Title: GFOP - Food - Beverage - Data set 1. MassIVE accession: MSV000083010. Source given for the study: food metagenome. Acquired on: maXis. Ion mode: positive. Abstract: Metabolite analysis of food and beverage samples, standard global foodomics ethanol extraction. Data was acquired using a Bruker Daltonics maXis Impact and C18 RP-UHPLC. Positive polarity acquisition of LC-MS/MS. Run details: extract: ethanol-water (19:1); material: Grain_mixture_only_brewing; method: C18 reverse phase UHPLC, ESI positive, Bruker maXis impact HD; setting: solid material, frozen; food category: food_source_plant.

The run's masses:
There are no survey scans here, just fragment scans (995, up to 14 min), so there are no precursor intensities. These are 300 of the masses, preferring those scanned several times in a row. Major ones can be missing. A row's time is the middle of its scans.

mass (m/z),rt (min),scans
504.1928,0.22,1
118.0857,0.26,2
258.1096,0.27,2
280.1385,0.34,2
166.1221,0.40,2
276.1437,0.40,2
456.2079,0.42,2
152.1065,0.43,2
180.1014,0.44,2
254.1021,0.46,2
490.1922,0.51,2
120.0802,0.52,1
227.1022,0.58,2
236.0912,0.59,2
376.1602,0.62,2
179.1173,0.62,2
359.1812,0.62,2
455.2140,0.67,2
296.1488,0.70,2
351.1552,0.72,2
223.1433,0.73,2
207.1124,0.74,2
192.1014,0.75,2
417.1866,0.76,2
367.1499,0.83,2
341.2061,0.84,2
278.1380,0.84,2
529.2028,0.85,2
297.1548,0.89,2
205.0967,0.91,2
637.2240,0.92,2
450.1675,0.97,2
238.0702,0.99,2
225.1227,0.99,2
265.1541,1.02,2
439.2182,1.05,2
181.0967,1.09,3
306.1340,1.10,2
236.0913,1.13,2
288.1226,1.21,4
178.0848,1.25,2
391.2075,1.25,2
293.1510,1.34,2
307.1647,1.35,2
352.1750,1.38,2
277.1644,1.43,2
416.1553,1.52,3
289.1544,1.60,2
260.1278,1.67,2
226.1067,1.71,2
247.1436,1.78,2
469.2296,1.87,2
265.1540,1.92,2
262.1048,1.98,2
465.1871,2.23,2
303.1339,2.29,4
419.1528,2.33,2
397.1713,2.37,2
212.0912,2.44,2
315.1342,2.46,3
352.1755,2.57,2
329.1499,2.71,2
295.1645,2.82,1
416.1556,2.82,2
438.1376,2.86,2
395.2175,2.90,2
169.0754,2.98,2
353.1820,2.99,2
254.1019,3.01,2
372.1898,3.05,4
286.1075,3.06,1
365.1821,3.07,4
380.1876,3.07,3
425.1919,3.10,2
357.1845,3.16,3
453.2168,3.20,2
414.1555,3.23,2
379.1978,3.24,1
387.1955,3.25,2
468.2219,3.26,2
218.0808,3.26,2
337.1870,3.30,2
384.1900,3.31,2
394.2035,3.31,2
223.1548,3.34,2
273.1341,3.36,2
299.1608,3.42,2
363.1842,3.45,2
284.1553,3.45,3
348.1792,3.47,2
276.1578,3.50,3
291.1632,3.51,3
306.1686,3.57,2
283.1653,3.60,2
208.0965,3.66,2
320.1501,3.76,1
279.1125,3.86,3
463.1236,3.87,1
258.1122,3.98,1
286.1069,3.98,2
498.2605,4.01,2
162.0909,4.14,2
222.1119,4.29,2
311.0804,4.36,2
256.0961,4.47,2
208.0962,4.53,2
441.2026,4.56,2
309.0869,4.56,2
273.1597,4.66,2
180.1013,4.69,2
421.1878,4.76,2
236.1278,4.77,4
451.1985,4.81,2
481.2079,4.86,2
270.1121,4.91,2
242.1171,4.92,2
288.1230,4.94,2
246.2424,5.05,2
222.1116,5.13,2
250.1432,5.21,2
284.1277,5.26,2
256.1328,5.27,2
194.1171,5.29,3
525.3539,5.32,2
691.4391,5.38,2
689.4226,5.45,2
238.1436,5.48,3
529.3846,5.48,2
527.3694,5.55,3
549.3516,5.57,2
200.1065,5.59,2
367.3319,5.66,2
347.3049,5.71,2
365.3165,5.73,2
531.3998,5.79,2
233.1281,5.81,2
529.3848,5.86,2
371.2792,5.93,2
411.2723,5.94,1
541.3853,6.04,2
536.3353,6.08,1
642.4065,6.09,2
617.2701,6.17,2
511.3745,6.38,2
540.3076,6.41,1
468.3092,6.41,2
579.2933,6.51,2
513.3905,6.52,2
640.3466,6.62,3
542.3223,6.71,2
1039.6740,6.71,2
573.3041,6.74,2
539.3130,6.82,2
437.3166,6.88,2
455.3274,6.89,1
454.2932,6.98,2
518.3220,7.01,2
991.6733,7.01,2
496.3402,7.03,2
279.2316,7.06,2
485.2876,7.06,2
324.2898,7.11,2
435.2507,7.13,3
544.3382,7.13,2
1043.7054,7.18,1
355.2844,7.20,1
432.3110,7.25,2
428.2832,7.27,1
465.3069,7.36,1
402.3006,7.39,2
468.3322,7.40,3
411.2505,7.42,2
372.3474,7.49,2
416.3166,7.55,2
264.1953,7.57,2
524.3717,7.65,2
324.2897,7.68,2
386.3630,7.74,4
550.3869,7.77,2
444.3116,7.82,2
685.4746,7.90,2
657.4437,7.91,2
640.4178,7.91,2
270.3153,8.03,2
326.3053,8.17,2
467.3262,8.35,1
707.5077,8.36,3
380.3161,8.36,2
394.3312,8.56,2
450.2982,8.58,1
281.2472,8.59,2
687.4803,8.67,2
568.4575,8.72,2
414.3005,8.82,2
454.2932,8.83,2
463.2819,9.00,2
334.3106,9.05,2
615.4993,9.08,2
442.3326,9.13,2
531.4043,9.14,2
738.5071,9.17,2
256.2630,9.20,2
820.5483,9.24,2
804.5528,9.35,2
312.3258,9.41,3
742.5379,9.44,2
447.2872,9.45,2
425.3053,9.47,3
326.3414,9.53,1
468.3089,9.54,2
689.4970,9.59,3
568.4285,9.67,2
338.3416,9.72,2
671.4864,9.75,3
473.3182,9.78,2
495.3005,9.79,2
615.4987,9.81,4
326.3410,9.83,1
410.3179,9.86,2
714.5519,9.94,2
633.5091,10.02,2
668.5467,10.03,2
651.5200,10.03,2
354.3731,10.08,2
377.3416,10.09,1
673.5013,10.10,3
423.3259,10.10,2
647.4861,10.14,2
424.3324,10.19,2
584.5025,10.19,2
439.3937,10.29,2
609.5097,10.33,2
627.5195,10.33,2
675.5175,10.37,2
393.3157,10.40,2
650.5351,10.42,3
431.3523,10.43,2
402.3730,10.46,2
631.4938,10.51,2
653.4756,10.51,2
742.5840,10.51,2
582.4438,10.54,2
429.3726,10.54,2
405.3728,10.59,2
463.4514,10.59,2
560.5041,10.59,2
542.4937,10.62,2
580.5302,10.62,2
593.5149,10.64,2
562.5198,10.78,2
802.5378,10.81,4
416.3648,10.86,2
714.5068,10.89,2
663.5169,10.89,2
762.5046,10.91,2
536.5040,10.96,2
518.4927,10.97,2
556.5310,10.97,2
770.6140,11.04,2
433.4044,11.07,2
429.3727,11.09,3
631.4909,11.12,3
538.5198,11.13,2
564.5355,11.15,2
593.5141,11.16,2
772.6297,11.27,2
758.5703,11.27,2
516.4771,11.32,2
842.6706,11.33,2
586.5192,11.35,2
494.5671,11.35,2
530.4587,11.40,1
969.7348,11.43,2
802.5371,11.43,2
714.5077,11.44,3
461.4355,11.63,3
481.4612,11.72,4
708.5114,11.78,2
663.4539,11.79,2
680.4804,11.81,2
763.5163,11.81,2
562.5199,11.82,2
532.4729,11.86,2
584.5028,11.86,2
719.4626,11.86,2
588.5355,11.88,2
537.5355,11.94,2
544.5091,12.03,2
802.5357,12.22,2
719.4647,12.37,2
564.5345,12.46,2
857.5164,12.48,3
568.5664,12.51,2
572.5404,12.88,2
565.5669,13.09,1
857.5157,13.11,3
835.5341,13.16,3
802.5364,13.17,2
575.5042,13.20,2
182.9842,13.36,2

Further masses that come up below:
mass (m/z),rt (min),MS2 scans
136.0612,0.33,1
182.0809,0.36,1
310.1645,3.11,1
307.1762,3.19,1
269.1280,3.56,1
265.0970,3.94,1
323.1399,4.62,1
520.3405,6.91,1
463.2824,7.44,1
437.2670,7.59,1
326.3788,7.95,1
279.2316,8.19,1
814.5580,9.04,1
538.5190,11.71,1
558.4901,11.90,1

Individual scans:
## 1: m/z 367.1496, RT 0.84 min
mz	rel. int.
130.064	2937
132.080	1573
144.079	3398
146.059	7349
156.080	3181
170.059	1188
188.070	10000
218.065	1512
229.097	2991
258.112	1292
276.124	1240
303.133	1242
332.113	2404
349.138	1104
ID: Putatively 1-beta-D-Glucopyranosyl-L-tryptophan (C17H22N2O7, [M+H]+): NC(Cc1cn(C2OC(CO)C(O)C(O)C2O)c2ccccc12)C(=O)O. Compound class: Nucleosides, nucleotides, and analogues > Nucleoside and nucleotide analogues.
Peak formulas, by exact mass:
332.113 C17H18NO6+
303.133 C16H19N2O4+
258.112 C15H16NO3+
229.097 C13H13N2O2+
218.065 C8H12NO6+
188.070 C11H10NO2+
170.059 C11H8NO+
156.080 C11H10N+
146.059 C9H8NO+
144.079 C10H10N+
132.080 C9H10N+
130.064 C9H8N+ indolylmethyl (quinolinium)

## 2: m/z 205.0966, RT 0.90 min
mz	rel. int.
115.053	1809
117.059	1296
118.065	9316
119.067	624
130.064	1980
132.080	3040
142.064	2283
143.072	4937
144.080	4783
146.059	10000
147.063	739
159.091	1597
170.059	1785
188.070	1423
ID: Neutral formula C11H12N2O2 ([M+H]+); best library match Tryptophan, SMILES NC(Cc1c[nH]c2ccccc12)C(=O)O.
Peak formulas, by exact mass:
188.070 C11H10NO2+
170.059 C11H8NO+
159.091 C10H11N2+ tryptophan immonium
146.059 C9H8NO+
144.080 C10H10N+
143.072 C10H9N+•
142.064 C10H8N+
132.080 C9H10N+
130.064 C9H8N+ indolylmethyl (quinolinium)
118.065 C8H8N+
115.053 C9H7+

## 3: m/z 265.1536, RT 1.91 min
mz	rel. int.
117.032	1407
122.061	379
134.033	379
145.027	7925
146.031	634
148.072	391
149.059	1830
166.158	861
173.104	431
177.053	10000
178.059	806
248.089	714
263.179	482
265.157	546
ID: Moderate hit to Feruloylputrescine, COc1cc(C=CC(=O)NCCCCN)ccc1O; C14H20N2O3 as [M+H]+. The formula is firmer than the structure.
Peak formulas, by exact mass:
177.053 C10H9O3+
149.059 C9H9O2+
145.027 C9H5O2+
117.032 C8H5O+

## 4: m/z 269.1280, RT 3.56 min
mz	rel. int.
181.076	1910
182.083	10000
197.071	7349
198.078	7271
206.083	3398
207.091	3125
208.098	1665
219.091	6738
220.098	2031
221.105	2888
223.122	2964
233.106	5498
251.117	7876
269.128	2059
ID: [M+H]+ of C16H16N2O2; a weak lead is 5-(9H-pyrido[3,4-b]indol-1-yl)pent-2-ene-1,5-diol, OCC=CCC(O)c1nccc2c1[nH]c1ccccc12 or something close to it. Estimated probability 0.50. Likely class: Harmala alkaloids.
Peak formulas, by exact mass:
269.128 precursor
251.117 C16H15N2O+
233.106 C16H13N2+
223.122 C15H15N2+
221.105 C15H13N2+
220.098 C15H12N2+•
219.091 C15H11N2+
207.091 C14H11N2+
206.083 C14H10N2+•
198.078 C12H10N2O+•
197.071 C12H9N2O+
182.083 C12H10N2+•
181.076 C12H9N2+
Ranked candidates for C16H16N2O2 [M+H]+:
5-(9H-pyrido[3,4-b]indol-1-yl)pent-2-ene-1,5-diol, OCC=CCC(O)c1nccc2c1[nH]c1ccccc12, p=0.40
[(2R,5S)-5-(9H-pyrido[3,4-b]indol-1-yl)oxolan-2-yl]methanol, OCC1CCC(c2nccc3c2[nH]c2ccccc23)O1, p=0.08
C=C(CO)CC(O)c1nccc2c1[nH]c1ccccc12 (in silico), p=0.04
not listed, p=0.48

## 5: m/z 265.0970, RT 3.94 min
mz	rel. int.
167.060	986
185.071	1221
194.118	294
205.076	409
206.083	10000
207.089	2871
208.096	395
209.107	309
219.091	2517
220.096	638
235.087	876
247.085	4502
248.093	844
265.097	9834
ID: Likely Perlolyrine, OCc1ccc(-c2nccc3c2[nH]c2ccccc23)o1 (C16H12N2O2, [M+H]+). Estimated probability 0.74.
Peak formulas, by exact mass:
265.097 precursor
247.085 C16H11N2O+
235.087 C15H11N2O+
219.091 C15H11N2+
206.083 C14H10N2+•
205.076 C14H9N2+
185.071 C11H9N2O+
167.060 C11H7N2+
Ranked candidates for C16H12N2O2 [M+H]+:
Perlolyrine, OCc1ccc(-c2nccc3c2[nH]c2ccccc23)o1, p=0.74
not listed, p=0.26

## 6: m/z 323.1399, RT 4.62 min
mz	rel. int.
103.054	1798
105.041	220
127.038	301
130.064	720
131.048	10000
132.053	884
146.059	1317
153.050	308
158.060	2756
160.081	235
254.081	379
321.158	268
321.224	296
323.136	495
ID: Tentatively O=C(C=Cc1ccccc1)NCCC1(O)C(=O)Nc2ccccc21 (C19H18N2O3, [M+H]+). Estimated probability 0.67.
Peak formulas, by exact mass:
323.136 precursor
158.060 C10H8NO+
146.059 C9H8NO+
131.048 C9H7O+
130.064 C9H8N+
103.054 C8H7+
Ranked candidates for C19H18N2O3 [M+H]+:
O=C(C=Cc1ccccc1)NCCC1(O)C(=O)Nc2ccccc21, p=0.67
not listed, p=0.33

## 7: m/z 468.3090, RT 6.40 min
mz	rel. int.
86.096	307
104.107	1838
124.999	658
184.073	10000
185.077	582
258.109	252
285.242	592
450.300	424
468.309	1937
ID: Fragments are those of a lysophosphatidylcholine. Mass fits LPC 14:0, C22H46NO7P, as [M+H]+.
Peak formulas, by exact mass:
468.309 precursor
285.242 C17H33O3+
184.073 C5H15NO4P+
124.999 C2H6O4P+
104.107 C5H14NO+

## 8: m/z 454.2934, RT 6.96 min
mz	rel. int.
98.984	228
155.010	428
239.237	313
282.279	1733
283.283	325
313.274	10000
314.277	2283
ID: [M+H]+ of LPE 16:0, C21H44NO7P (rule-based lipid annotation). Branching and the place of the chain on the backbone are not determined.
Peak formulas, by exact mass:
313.274 C19H37O3+
282.279 C18H36NO+
155.010 C3H8O5P+

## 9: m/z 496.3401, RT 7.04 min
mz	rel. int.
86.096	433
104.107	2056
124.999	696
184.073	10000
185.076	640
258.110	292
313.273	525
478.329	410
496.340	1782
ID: [M+H]+ of LPC 16:0, C24H50NO7P (rule-based lipid annotation).
Peak formulas, by exact mass:
496.340 precursor
478.329 C24H49NO6P+
313.273 C19H37O3+
184.073 C5H15NO4P+
124.999 C2H6O4P+
104.107 C5H14NO+
86.096 C5H12N+

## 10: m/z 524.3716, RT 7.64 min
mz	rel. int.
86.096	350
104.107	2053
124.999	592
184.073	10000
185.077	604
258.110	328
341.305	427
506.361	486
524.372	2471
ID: [M+H]+ of LPC 18:0, C26H54NO7P (rule-based lipid annotation).
Peak formulas, by exact mass:
524.372 precursor
506.361 C26H53NO6P+
341.305 C21H41O3+
184.073 C5H15NO4P+
124.999 C2H6O4P+
104.107 C5H14NO+

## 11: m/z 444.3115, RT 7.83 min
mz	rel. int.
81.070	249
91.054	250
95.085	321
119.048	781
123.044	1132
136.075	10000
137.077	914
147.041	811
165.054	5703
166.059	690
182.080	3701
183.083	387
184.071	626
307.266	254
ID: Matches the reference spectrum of FA 18:2 amide of tyrosine: C27H41NO4, ion [M+H]+. Class: N-acyl amide.
Peak formulas, by exact mass:
182.080 C9H12NO3+
165.054 C9H9O3+
136.075 C8H10NO+
123.044 C7H7O2+
119.048 C8H7O+
95.085 C7H11+
91.054 C7H7+
81.070 C6H9+

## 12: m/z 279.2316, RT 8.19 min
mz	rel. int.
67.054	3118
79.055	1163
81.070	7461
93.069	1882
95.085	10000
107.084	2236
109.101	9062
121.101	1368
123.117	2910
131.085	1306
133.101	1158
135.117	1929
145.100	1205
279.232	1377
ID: [M+H]+ of FA 18:3, C18H30O2; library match, given at the level the spectrum supports. Compound class: fatty acid.
Peak formulas, by exact mass:
279.232 precursor
145.100 C11H13+
135.117 C10H15+
133.101 C10H13+
131.085 C10H11+
123.117 C9H15+
121.101 C9H13+
109.101 C8H13+
95.085 C7H11+
93.069 C7H9+
81.070 C6H9+
79.055 C6H7+
67.054 C5H7+

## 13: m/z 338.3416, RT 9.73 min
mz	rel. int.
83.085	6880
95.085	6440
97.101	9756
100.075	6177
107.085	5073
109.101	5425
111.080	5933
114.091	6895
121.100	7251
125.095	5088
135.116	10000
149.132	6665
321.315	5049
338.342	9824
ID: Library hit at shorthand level: FA 22:1 amide | C22H43NO | [M+H]+.
Peak formulas, by exact mass:
338.342 precursor
321.315 C22H41O+
149.132 C11H17+
135.116 C10H15+
125.095 C8H13O+
121.100 C9H13+
114.091 C6H12NO+
111.080 C7H11O+
109.101 C8H13+
107.085 C8H11+
100.075 C5H10NO+
97.101 C7H13+
95.085 C7H11+
83.085 C6H11+

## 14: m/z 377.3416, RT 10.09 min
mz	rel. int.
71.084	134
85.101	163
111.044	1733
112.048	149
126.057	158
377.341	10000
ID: [M+H]+ of C25H44O2; probably 5-Nonadecylresorcinol, CCCCCCCCCCCCCCCCCCCc1cc(O)cc(O)c1 or a near isomer. Estimated probability 0.75. Likely class: Phenols.
Peak formulas, by exact mass:
377.341 precursor
111.044 C6H7O2+
85.101 C6H13+

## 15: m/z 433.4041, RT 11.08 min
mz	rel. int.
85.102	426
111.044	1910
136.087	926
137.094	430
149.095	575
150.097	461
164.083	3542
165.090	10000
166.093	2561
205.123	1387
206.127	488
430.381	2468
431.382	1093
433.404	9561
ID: [M+H]+ of C29H52O2; probably 5-Tricosyl-1,3-benzenediol, CCCCCCCCCCCCCCCCCCCCCCCc1cc(O)cc(O)c1 or a near isomer. Estimated probability 0.71. Likely class: Phenols.
Peak formulas, by exact mass:
433.404 precursor
165.090 C10H13O2+
149.095 C10H13O+
111.044 C6H7O2+
85.102 C6H13+

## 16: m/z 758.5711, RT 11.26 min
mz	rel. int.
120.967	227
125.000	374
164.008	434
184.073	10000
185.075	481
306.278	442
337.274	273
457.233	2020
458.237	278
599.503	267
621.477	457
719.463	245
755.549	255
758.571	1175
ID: Level 3: PC 34:2 | C42H80NO8P | [M+H]+.
Peak formulas, by exact mass:
758.571 precursor
306.278 C20H36NO+
184.073 C5H15NO4P+

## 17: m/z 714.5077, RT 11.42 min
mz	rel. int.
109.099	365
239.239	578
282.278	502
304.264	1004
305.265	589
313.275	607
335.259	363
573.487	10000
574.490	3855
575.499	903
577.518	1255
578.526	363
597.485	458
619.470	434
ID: Fragments are those of a phosphatidylethanolamine. Mass fits PE 34:3, C39H72NO8P, as [M+H]+.
Peak formulas, by exact mass:
577.518 C37H69O4+
575.499 C37H67O4+
573.487 C37H65O4+
304.264 C20H34NO+
282.278 C18H36NO+

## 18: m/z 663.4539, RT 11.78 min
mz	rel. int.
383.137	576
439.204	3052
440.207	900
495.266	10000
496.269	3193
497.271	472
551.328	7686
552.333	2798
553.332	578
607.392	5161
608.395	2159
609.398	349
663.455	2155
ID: Tris(2,4-di-tert-butylphenyl)phosphate, C42H63O4P, [M+H]+, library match (level 2). SMILES CC(C)(C)c1cc(C(C)(C)C)ccc1OP(=O)(Oc1ccc(C(C)(C)C)cc1C(C)(C)C)Oc1ccc(C(C)(C)C)cc1C(C)(C)C.
Peak formulas, by exact mass:
663.455 precursor
607.392 C38H56O4P+
551.328 C34H48O4P+
495.266 C30H40O4P+
439.204 C26H32O4P+

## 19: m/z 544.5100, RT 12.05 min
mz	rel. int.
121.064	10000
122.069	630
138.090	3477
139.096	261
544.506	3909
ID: [M+H]+ of C36H65NO2; a weak lead is N-[2-(4-hydroxyphenyl)ethyl]octacosanamide, CCCCCCCCCCCCCCCCCCCCCCCCCCCC(=O)NCCc1ccc(O)cc1 or something close to it. Estimated probability 0.56. Likely class: Phenols.
Peak formulas, by exact mass:
544.506 precursor
138.090 C8H12NO+
121.064 C8H9O+

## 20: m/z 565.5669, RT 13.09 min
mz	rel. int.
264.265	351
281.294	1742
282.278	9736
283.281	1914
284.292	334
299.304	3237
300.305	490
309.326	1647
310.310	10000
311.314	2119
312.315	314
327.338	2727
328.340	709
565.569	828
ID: [M+H]+ of C36H72N2O2; a weak lead is N-[2-(hexadecanoylamino)ethyl]octadecanamide, CCCCCCCCCCCCCCCCCC(=O)NCCNC(=O)CCCCCCCCCCCCCCC or something close to it. Estimated probability 0.64.
Peak formulas, by exact mass:
565.569 precursor
310.310 C20H40NO+
309.326 C20H41N2+
299.304 C18H39N2O+
282.278 C18H36NO+
281.294 C18H37N2+

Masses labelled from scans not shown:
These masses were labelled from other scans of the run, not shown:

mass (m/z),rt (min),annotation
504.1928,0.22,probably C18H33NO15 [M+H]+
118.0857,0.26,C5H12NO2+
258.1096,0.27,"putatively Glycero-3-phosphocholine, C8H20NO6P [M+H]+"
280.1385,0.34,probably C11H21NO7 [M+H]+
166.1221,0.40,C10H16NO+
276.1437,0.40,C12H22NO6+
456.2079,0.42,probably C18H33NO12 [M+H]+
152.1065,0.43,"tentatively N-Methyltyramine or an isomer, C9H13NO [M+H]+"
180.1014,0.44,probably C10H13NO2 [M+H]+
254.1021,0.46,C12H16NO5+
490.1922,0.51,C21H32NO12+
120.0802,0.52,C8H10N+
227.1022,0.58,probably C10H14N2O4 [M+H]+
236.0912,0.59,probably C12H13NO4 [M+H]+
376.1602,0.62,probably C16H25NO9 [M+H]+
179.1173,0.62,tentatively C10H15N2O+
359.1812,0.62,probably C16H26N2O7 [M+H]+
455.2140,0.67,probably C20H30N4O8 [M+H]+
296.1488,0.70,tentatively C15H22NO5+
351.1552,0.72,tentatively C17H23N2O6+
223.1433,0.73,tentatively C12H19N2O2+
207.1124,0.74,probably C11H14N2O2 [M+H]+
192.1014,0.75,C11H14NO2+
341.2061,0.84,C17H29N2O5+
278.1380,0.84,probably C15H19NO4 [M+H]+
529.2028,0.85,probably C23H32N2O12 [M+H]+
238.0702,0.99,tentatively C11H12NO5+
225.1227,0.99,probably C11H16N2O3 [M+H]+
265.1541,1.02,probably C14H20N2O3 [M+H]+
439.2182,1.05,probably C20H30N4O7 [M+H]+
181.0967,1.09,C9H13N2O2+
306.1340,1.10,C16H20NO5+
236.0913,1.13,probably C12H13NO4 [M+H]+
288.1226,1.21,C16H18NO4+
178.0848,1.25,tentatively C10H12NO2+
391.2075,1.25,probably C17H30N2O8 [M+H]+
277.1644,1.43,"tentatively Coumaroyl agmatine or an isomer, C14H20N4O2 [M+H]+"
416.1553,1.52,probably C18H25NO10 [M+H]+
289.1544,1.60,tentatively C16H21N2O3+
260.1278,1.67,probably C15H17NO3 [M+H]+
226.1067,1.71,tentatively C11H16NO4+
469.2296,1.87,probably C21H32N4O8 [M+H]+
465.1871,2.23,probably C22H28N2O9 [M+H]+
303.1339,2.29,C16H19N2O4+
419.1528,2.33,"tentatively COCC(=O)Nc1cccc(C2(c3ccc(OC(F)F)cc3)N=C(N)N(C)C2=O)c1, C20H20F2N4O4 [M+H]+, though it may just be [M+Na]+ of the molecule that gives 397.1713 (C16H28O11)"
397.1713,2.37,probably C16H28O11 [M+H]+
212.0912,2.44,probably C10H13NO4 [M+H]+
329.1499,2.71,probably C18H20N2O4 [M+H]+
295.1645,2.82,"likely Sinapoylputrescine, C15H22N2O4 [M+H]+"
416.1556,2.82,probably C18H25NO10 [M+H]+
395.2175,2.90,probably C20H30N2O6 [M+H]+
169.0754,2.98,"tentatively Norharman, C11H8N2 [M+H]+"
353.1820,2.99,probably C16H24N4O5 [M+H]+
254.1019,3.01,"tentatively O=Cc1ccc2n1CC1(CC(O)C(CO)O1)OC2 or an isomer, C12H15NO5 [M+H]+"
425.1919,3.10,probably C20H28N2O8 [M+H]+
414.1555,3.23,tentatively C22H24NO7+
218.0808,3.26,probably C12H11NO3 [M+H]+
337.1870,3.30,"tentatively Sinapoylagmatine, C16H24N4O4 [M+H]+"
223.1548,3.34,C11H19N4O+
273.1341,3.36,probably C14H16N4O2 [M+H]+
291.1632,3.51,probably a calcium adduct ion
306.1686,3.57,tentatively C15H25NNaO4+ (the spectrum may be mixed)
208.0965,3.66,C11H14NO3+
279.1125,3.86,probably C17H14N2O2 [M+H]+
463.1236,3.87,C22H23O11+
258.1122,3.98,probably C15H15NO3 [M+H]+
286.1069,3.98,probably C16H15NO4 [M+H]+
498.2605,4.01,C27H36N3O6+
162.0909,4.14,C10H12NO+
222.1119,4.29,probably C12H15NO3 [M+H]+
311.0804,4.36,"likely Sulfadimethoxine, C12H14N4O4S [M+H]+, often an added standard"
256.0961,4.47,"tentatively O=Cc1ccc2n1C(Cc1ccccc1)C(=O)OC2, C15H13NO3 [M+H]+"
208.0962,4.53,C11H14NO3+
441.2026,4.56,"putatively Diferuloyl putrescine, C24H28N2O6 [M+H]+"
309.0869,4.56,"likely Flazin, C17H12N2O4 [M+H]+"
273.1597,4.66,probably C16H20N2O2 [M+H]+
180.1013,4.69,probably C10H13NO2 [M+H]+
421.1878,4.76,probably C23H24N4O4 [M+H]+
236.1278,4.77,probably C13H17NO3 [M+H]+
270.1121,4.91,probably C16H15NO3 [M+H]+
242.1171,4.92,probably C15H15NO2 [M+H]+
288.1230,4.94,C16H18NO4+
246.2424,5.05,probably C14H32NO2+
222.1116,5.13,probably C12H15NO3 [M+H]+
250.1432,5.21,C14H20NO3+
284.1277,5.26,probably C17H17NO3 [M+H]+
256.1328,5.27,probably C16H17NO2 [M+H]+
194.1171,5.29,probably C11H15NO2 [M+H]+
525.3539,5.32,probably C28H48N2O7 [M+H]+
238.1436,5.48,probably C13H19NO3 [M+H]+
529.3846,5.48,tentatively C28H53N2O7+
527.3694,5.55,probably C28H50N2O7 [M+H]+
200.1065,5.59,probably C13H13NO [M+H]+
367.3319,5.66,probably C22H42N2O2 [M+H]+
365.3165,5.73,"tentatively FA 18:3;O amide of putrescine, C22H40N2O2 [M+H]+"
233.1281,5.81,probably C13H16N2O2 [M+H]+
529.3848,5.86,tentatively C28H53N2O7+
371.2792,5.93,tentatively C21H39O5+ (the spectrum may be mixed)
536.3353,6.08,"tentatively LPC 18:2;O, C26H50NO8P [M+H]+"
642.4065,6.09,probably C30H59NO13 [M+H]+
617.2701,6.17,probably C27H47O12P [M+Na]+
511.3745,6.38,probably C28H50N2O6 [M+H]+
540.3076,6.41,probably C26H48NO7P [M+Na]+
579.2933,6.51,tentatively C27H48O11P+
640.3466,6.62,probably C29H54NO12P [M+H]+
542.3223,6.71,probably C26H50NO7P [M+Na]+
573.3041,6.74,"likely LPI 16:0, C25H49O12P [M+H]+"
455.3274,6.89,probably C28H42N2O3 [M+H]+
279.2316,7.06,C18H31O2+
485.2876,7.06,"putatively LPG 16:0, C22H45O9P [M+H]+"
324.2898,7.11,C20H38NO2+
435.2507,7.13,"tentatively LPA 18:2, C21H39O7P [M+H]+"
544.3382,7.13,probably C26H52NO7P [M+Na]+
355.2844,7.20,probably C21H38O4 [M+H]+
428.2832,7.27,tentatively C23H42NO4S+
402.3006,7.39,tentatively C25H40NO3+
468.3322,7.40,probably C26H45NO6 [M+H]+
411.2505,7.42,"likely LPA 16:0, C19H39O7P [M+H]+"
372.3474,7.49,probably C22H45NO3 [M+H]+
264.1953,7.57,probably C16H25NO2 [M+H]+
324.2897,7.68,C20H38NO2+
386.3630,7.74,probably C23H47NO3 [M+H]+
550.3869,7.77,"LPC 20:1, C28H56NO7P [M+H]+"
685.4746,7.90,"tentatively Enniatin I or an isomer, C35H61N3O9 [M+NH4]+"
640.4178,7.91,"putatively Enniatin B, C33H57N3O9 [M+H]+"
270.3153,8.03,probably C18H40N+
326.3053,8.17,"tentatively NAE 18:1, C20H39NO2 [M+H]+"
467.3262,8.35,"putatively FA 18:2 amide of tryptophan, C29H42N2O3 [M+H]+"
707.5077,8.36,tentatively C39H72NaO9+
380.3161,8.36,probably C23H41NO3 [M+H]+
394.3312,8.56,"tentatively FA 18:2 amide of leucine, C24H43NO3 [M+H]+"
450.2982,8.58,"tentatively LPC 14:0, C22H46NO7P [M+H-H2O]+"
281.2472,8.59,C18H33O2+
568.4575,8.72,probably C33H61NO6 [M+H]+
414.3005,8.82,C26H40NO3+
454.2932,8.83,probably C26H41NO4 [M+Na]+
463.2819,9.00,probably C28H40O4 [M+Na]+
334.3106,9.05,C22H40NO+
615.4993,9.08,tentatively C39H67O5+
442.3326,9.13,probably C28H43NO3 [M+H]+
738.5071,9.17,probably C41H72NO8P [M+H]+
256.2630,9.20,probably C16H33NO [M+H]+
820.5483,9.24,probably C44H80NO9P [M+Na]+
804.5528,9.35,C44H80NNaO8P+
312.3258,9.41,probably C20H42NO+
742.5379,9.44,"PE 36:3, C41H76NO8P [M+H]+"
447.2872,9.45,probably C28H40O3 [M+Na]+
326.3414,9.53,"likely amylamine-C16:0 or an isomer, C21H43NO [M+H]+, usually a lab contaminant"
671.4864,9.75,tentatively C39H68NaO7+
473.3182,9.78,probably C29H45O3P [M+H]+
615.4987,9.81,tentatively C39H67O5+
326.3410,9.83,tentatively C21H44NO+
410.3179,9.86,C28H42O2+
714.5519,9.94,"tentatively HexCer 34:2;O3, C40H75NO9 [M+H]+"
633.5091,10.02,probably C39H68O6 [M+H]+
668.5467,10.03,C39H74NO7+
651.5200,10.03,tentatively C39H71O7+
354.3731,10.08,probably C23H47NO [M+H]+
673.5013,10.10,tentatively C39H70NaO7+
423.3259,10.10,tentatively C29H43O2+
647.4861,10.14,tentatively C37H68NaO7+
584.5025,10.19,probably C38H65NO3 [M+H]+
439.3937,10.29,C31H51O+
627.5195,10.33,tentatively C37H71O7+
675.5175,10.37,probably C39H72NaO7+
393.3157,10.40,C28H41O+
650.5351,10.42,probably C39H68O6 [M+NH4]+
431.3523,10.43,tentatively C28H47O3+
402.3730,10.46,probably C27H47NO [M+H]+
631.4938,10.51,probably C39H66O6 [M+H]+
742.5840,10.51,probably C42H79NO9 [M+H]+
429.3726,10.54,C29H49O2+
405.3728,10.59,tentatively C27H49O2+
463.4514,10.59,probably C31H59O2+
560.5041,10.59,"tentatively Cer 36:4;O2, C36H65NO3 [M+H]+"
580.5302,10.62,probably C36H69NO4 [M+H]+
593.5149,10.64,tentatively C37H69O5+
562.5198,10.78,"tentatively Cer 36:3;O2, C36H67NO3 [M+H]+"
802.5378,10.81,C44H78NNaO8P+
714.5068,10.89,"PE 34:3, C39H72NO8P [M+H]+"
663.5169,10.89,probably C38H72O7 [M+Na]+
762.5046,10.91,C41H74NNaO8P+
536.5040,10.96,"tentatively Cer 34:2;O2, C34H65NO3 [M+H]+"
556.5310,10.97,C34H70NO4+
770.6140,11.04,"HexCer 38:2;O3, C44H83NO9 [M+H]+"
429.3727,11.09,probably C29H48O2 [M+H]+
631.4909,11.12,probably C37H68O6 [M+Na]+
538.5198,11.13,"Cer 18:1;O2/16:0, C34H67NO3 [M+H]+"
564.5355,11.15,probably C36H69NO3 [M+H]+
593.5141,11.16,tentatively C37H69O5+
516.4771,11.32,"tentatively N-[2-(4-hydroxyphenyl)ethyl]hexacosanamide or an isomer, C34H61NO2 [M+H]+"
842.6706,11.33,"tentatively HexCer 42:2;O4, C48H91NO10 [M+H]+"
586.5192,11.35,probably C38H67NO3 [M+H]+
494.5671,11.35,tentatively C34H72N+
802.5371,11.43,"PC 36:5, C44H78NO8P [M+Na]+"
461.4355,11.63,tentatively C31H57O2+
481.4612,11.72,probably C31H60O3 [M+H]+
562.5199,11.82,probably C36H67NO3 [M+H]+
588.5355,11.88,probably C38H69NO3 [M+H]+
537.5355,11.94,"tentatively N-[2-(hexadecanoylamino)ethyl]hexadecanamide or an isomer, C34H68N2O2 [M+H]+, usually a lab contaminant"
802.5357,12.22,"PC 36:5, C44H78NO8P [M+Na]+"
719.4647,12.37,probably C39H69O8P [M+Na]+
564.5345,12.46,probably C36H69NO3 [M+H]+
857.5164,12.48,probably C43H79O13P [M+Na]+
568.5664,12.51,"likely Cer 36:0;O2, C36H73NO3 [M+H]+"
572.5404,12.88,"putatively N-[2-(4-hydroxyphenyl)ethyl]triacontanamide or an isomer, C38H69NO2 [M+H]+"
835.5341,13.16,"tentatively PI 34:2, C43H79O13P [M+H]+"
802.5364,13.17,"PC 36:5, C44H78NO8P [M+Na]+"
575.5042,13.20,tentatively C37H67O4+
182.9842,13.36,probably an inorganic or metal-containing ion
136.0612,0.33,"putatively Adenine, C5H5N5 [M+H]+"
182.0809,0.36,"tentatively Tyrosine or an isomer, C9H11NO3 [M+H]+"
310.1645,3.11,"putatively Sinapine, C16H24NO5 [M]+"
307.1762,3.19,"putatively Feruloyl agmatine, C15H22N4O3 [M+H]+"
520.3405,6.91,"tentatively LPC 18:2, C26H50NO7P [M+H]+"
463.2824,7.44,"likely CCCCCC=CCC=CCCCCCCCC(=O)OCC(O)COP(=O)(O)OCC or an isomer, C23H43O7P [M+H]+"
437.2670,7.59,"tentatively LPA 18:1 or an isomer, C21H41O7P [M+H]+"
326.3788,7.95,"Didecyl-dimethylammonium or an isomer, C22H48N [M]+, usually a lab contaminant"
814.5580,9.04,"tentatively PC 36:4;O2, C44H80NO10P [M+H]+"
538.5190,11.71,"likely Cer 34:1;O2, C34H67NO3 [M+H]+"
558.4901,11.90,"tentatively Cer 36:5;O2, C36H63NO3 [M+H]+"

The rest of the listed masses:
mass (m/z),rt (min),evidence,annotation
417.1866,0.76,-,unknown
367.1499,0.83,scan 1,"putatively 1-beta-D-Glucopyranosyl-L-tryptophan, C17H22N2O7 [M+H]+"
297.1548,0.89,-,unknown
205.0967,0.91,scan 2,"putatively Tryptophan, C11H12N2O2 [M+H]+"
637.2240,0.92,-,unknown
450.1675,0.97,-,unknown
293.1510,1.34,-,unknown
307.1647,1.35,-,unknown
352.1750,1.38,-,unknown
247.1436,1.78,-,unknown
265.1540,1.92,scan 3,"tentatively Feruloylputrescine or an isomer, C14H20N2O3 [M+H]+"
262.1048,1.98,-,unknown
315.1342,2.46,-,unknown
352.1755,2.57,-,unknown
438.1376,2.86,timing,probably [M+Na]+ of the molecule that gives 416.1556 (C18H25NO10)
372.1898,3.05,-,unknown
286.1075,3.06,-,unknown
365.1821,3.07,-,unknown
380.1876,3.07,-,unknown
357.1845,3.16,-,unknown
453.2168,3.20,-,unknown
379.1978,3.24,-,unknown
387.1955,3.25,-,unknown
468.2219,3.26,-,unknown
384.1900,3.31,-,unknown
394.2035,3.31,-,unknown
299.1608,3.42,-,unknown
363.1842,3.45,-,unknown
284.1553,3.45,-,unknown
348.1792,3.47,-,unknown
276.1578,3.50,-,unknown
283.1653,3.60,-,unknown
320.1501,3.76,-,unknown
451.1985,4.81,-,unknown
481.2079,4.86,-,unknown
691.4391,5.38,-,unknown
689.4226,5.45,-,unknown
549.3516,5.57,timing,probably [M+Na]+ of the molecule that gives 527.3694 (C28H50N2O7)
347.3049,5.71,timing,probably [M+H-H2O]+ of the molecule that gives 365.3165 (tentatively FA 18:3;O amide of putrescine)
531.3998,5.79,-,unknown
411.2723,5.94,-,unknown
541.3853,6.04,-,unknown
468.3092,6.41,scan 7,"LPC 14:0, C22H46NO7P [M+H]+"
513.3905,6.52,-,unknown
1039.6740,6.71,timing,probably [2M+H]+ of the molecule that gives 542.3223 (C26H50NO7P)
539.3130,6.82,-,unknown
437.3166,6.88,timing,probably [M+H-H2O]+ of the molecule that gives 455.3274 (C28H42N2O3)
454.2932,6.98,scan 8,"LPE 16:0, C21H44NO7P [M+H]+"
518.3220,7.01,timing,probably [M+Na]+ of the molecule that gives 496.3402 (LPC 16:0)
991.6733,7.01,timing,probably [2M+H]+ of the molecule that gives 496.3402 (LPC 16:0)
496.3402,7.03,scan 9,"LPC 16:0, C24H50NO7P [M+H]+"
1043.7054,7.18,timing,probably [2M+H]+ of the molecule that gives 544.3382 (C26H52NO7P)
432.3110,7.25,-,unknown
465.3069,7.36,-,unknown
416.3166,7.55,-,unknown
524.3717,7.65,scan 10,"LPC 18:0, C26H54NO7P [M+H]+"
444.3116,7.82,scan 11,"putatively FA 18:2 amide of tyrosine, C27H41NO4 [M+H]+"
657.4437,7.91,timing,probably [M+NH4]+ of the molecule that gives 640.4178 (putatively Enniatin B)
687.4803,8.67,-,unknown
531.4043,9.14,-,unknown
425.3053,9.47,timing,probably [M+H]+ of the molecule that gives 447.2872 (C28H40O3)
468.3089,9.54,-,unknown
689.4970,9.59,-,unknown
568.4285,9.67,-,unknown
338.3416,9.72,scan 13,"putatively FA 22:1 amide, C22H43NO [M+H]+, usually a lab contaminant"
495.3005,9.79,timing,probably [M+Na]+ of the molecule that gives 473.3182 (C29H45O3P)
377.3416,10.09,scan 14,"likely 5-Nonadecylresorcinol or an isomer, C25H44O2 [M+H]+"
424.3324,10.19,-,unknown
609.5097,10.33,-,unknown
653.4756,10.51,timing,probably [M+Na]+ of the molecule that gives 631.4938 (C39H66O6)
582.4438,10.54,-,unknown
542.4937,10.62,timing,probably [M+H-H2O]+ of the molecule that gives 560.5041 (tentatively Cer 36:4;O2)
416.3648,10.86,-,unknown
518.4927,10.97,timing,probably [M+H-H2O]+ of the molecule that gives 536.5040 (tentatively Cer 34:2;O2)
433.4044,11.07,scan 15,"likely 5-Tricosyl-1,3-benzenediol or an isomer, C29H52O2 [M+H]+"
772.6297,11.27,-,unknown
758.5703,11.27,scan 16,"PC 34:2, C42H80NO8P [M+H]+"
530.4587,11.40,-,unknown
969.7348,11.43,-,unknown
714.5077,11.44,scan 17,"PE 34:3, C39H72NO8P [M+H]+"
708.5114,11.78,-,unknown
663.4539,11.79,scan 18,"putatively Tris(2,4-di-tert-butylphenyl)phosphate, C42H63O4P [M+H]+, usually a lab contaminant"
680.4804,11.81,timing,"probably [M+NH4]+ of the molecule that gives 663.4539 (putatively Tris(2,4-di-tert-butylphenyl)phosphate), usually a lab contaminant"
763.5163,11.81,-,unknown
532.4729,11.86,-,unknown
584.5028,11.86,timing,probably [M+Na]+ of the molecule that gives 562.5199 (C36H67NO3)
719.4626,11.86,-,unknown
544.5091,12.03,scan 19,"tentatively N-[2-(4-hydroxyphenyl)ethyl]octacosanamide or an isomer, C36H65NO2 [M+H]+"
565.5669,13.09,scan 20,"tentatively N-[2-(hexadecanoylamino)ethyl]octadecanamide or an isomer, C36H72N2O2 [M+H]+, usually a lab contaminant"
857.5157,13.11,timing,probably [M+Na]+ of the molecule that gives 835.5341 (tentatively PI 34:2)
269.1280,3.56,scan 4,"tentatively 5-(9H-pyrido[3,4-b]indol-1-yl)pent-2-ene-1,5-diol or an isomer, C16H16N2O2 [M+H]+"
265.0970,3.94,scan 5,"likely Perlolyrine, C16H12N2O2 [M+H]+"
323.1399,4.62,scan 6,"tentatively O=C(C=Cc1ccccc1)NCCC1(O)C(=O)Nc2ccccc21, C19H18N2O3 [M+H]+"
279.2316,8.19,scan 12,"putatively FA 18:3, C18H30O2 [M+H]+"

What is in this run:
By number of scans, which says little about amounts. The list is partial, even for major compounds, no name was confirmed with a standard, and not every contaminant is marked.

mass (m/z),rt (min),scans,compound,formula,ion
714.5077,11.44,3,PE 34:3,C39H72NO8P,[M+H]+
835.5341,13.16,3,tentatively PI 34:2,C43H79O13P,[M+H]+
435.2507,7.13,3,tentatively LPA 18:2,C21H39O7P,[M+H]+
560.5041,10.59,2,tentatively Cer 36:4;O2,C36H65NO3,[M+H]+
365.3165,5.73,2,tentatively FA 18:3;O amide of putrescine,C22H40N2O2,[M+H]+
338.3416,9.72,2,"putatively FA 22:1 amide, usually a lab contaminant",C22H43NO,[M+H]+
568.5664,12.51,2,likely Cer 36:0;O2,C36H73NO3,[M+H]+
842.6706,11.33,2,tentatively HexCer 42:2;O4,C48H91NO10,[M+H]+
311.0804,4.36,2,"likely Sulfadimethoxine, often an added standard",C12H14N4O4S,[M+H]+
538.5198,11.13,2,Cer 18:1;O2/16:0,C34H67NO3,[M+H]+
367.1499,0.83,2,putatively 1-beta-D-Glucopyranosyl-L-tryptophan,C17H22N2O7,[M+H]+
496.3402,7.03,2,LPC 16:0,C24H50NO7P,[M+H]+
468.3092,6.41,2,LPC 14:0,C22H46NO7P,[M+H]+
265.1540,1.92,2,tentatively Feruloylputrescine or an isomer,C14H20N2O3,[M+H]+
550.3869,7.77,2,LPC 20:1,C28H56NO7P,[M+H]+
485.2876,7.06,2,putatively LPG 16:0,C22H45O9P,[M+H]+
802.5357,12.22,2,PC 36:5,C44H78NO8P,[M+Na]+
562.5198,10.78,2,tentatively Cer 36:3;O2,C36H67NO3,[M+H]+
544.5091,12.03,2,tentatively N-[2-(4-hydroxyphenyl)ethyl]octacosanamide or an isomer,C36H65NO2,[M+H]+
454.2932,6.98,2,LPE 16:0,C21H44NO7P,[M+H]+
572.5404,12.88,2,putatively N-[2-(4-hydroxyphenyl)ethyl]triacontanamide or an isomer,C38H69NO2,[M+H]+
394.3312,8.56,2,tentatively FA 18:2 amide of leucine,C24H43NO3,[M+H]+
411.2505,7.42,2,likely LPA 16:0,C19H39O7P,[M+H]+
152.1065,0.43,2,tentatively N-Methyltyramine or an isomer,C9H13NO,[M+H]+
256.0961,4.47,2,tentatively O=Cc1ccc2n1C(Cc1ccccc1)C(=O)OC2,C15H13NO3,[M+H]+
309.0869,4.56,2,likely Flazin,C17H12N2O4,[M+H]+
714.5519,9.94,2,tentatively HexCer 34:2;O3,C40H75NO9,[M+H]+
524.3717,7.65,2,LPC 18:0,C26H54NO7P,[M+H]+
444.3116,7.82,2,putatively FA 18:2 amide of tyrosine,C27H41NO4,[M+H]+
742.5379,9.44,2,PE 36:3,C41H76NO8P,[M+H]+
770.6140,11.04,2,HexCer 38:2;O3,C44H83NO9,[M+H]+
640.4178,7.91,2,putatively Enniatin B,C33H57N3O9,[M+H]+
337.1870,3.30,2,tentatively Sinapoylagmatine,C16H24N4O4,[M+H]+
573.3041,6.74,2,likely LPI 16:0,C25H49O12P,[M+H]+
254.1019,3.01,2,tentatively O=Cc1ccc2n1CC1(CC(O)C(CO)O1)OC2 or an isomer,C12H15NO5,[M+H]+
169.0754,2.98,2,tentatively Norharman,C11H8N2,[M+H]+
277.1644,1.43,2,tentatively Coumaroyl agmatine or an isomer,C14H20N4O2,[M+H]+
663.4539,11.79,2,"putatively Tris(2,4-di-tert-butylphenyl)phosphate, usually a lab contaminant",C42H63O4P,[M+H]+
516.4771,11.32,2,tentatively N-[2-(4-hydroxyphenyl)ethyl]hexacosanamide or an isomer,C34H61NO2,[M+H]+
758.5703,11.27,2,PC 34:2,C42H80NO8P,[M+H]+
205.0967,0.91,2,putatively Tryptophan,C11H12N2O2,[M+H]+
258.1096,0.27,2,putatively Glycero-3-phosphocholine,C8H20NO6P,[M+H]+
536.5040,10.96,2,tentatively Cer 34:2;O2,C34H65NO3,[M+H]+
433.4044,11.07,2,"likely 5-Tricosyl-1,3-benzenediol or an isomer",C29H52O2,[M+H]+
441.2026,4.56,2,putatively Diferuloyl putrescine,C24H28N2O6,[M+H]+
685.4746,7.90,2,tentatively Enniatin I or an isomer,C35H61N3O9,[M+NH4]+
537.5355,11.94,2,"tentatively N-[2-(hexadecanoylamino)ethyl]hexadecanamide or an isomer, usually a lab contaminant",C34H68N2O2,[M+H]+
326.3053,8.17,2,tentatively NAE 18:1,C20H39NO2,[M+H]+
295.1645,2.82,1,likely Sinapoylputrescine,C15H22N2O4,[M+H]+
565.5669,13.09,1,"tentatively N-[2-(hexadecanoylamino)ethyl]octadecanamide or an isomer, usually a lab contaminant",C36H72N2O2,[M+H]+
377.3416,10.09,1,likely 5-Nonadecylresorcinol or an isomer,C25H44O2,[M+H]+
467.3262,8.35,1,putatively FA 18:2 amide of tryptophan,C29H42N2O3,[M+H]+
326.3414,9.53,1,"likely amylamine-C16:0 or an isomer, usually a lab contaminant",C21H43NO,[M+H]+
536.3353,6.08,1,tentatively LPC 18:2;O,C26H50NO8P,[M+H]+
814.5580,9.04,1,tentatively PC 36:4;O2,C44H80NO10P,[M+H]+
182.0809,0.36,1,tentatively Tyrosine or an isomer,C9H11NO3,[M+H]+
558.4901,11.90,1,tentatively Cer 36:5;O2,C36H63NO3,[M+H]+
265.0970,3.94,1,likely Perlolyrine,C16H12N2O2,[M+H]+
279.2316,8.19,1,putatively FA 18:3,C18H30O2,[M+H]+
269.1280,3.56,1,"tentatively 5-(9H-pyrido[3,4-b]indol-1-yl)pent-2-ene-1,5-diol or an isomer",C16H16N2O2,[M+H]+
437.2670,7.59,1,tentatively LPA 18:1 or an isomer,C21H41O7P,[M+H]+
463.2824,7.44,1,likely CCCCCC=CCC=CCCCCCCCC(=O)OCC(O)COP(=O)(O)OCC or an isomer,C23H43O7P,[M+H]+
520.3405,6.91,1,tentatively LPC 18:2,C26H50NO7P,[M+H]+
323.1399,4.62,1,tentatively O=C(C=Cc1ccccc1)NCCC1(O)C(=O)Nc2ccccc21,C19H18N2O3,[M+H]+
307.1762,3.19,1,putatively Feruloyl agmatine,C15H22N4O3,[M+H]+
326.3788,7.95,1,"Didecyl-dimethylammonium or an isomer, usually a lab contaminant",C22H48N,[M]+
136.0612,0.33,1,putatively Adenine,C5H5N5,[M+H]+
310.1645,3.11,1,putatively Sinapine,C16H24NO5,[M]+
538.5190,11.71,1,likely Cer 34:1;O2,C34H67NO3,[M+H]+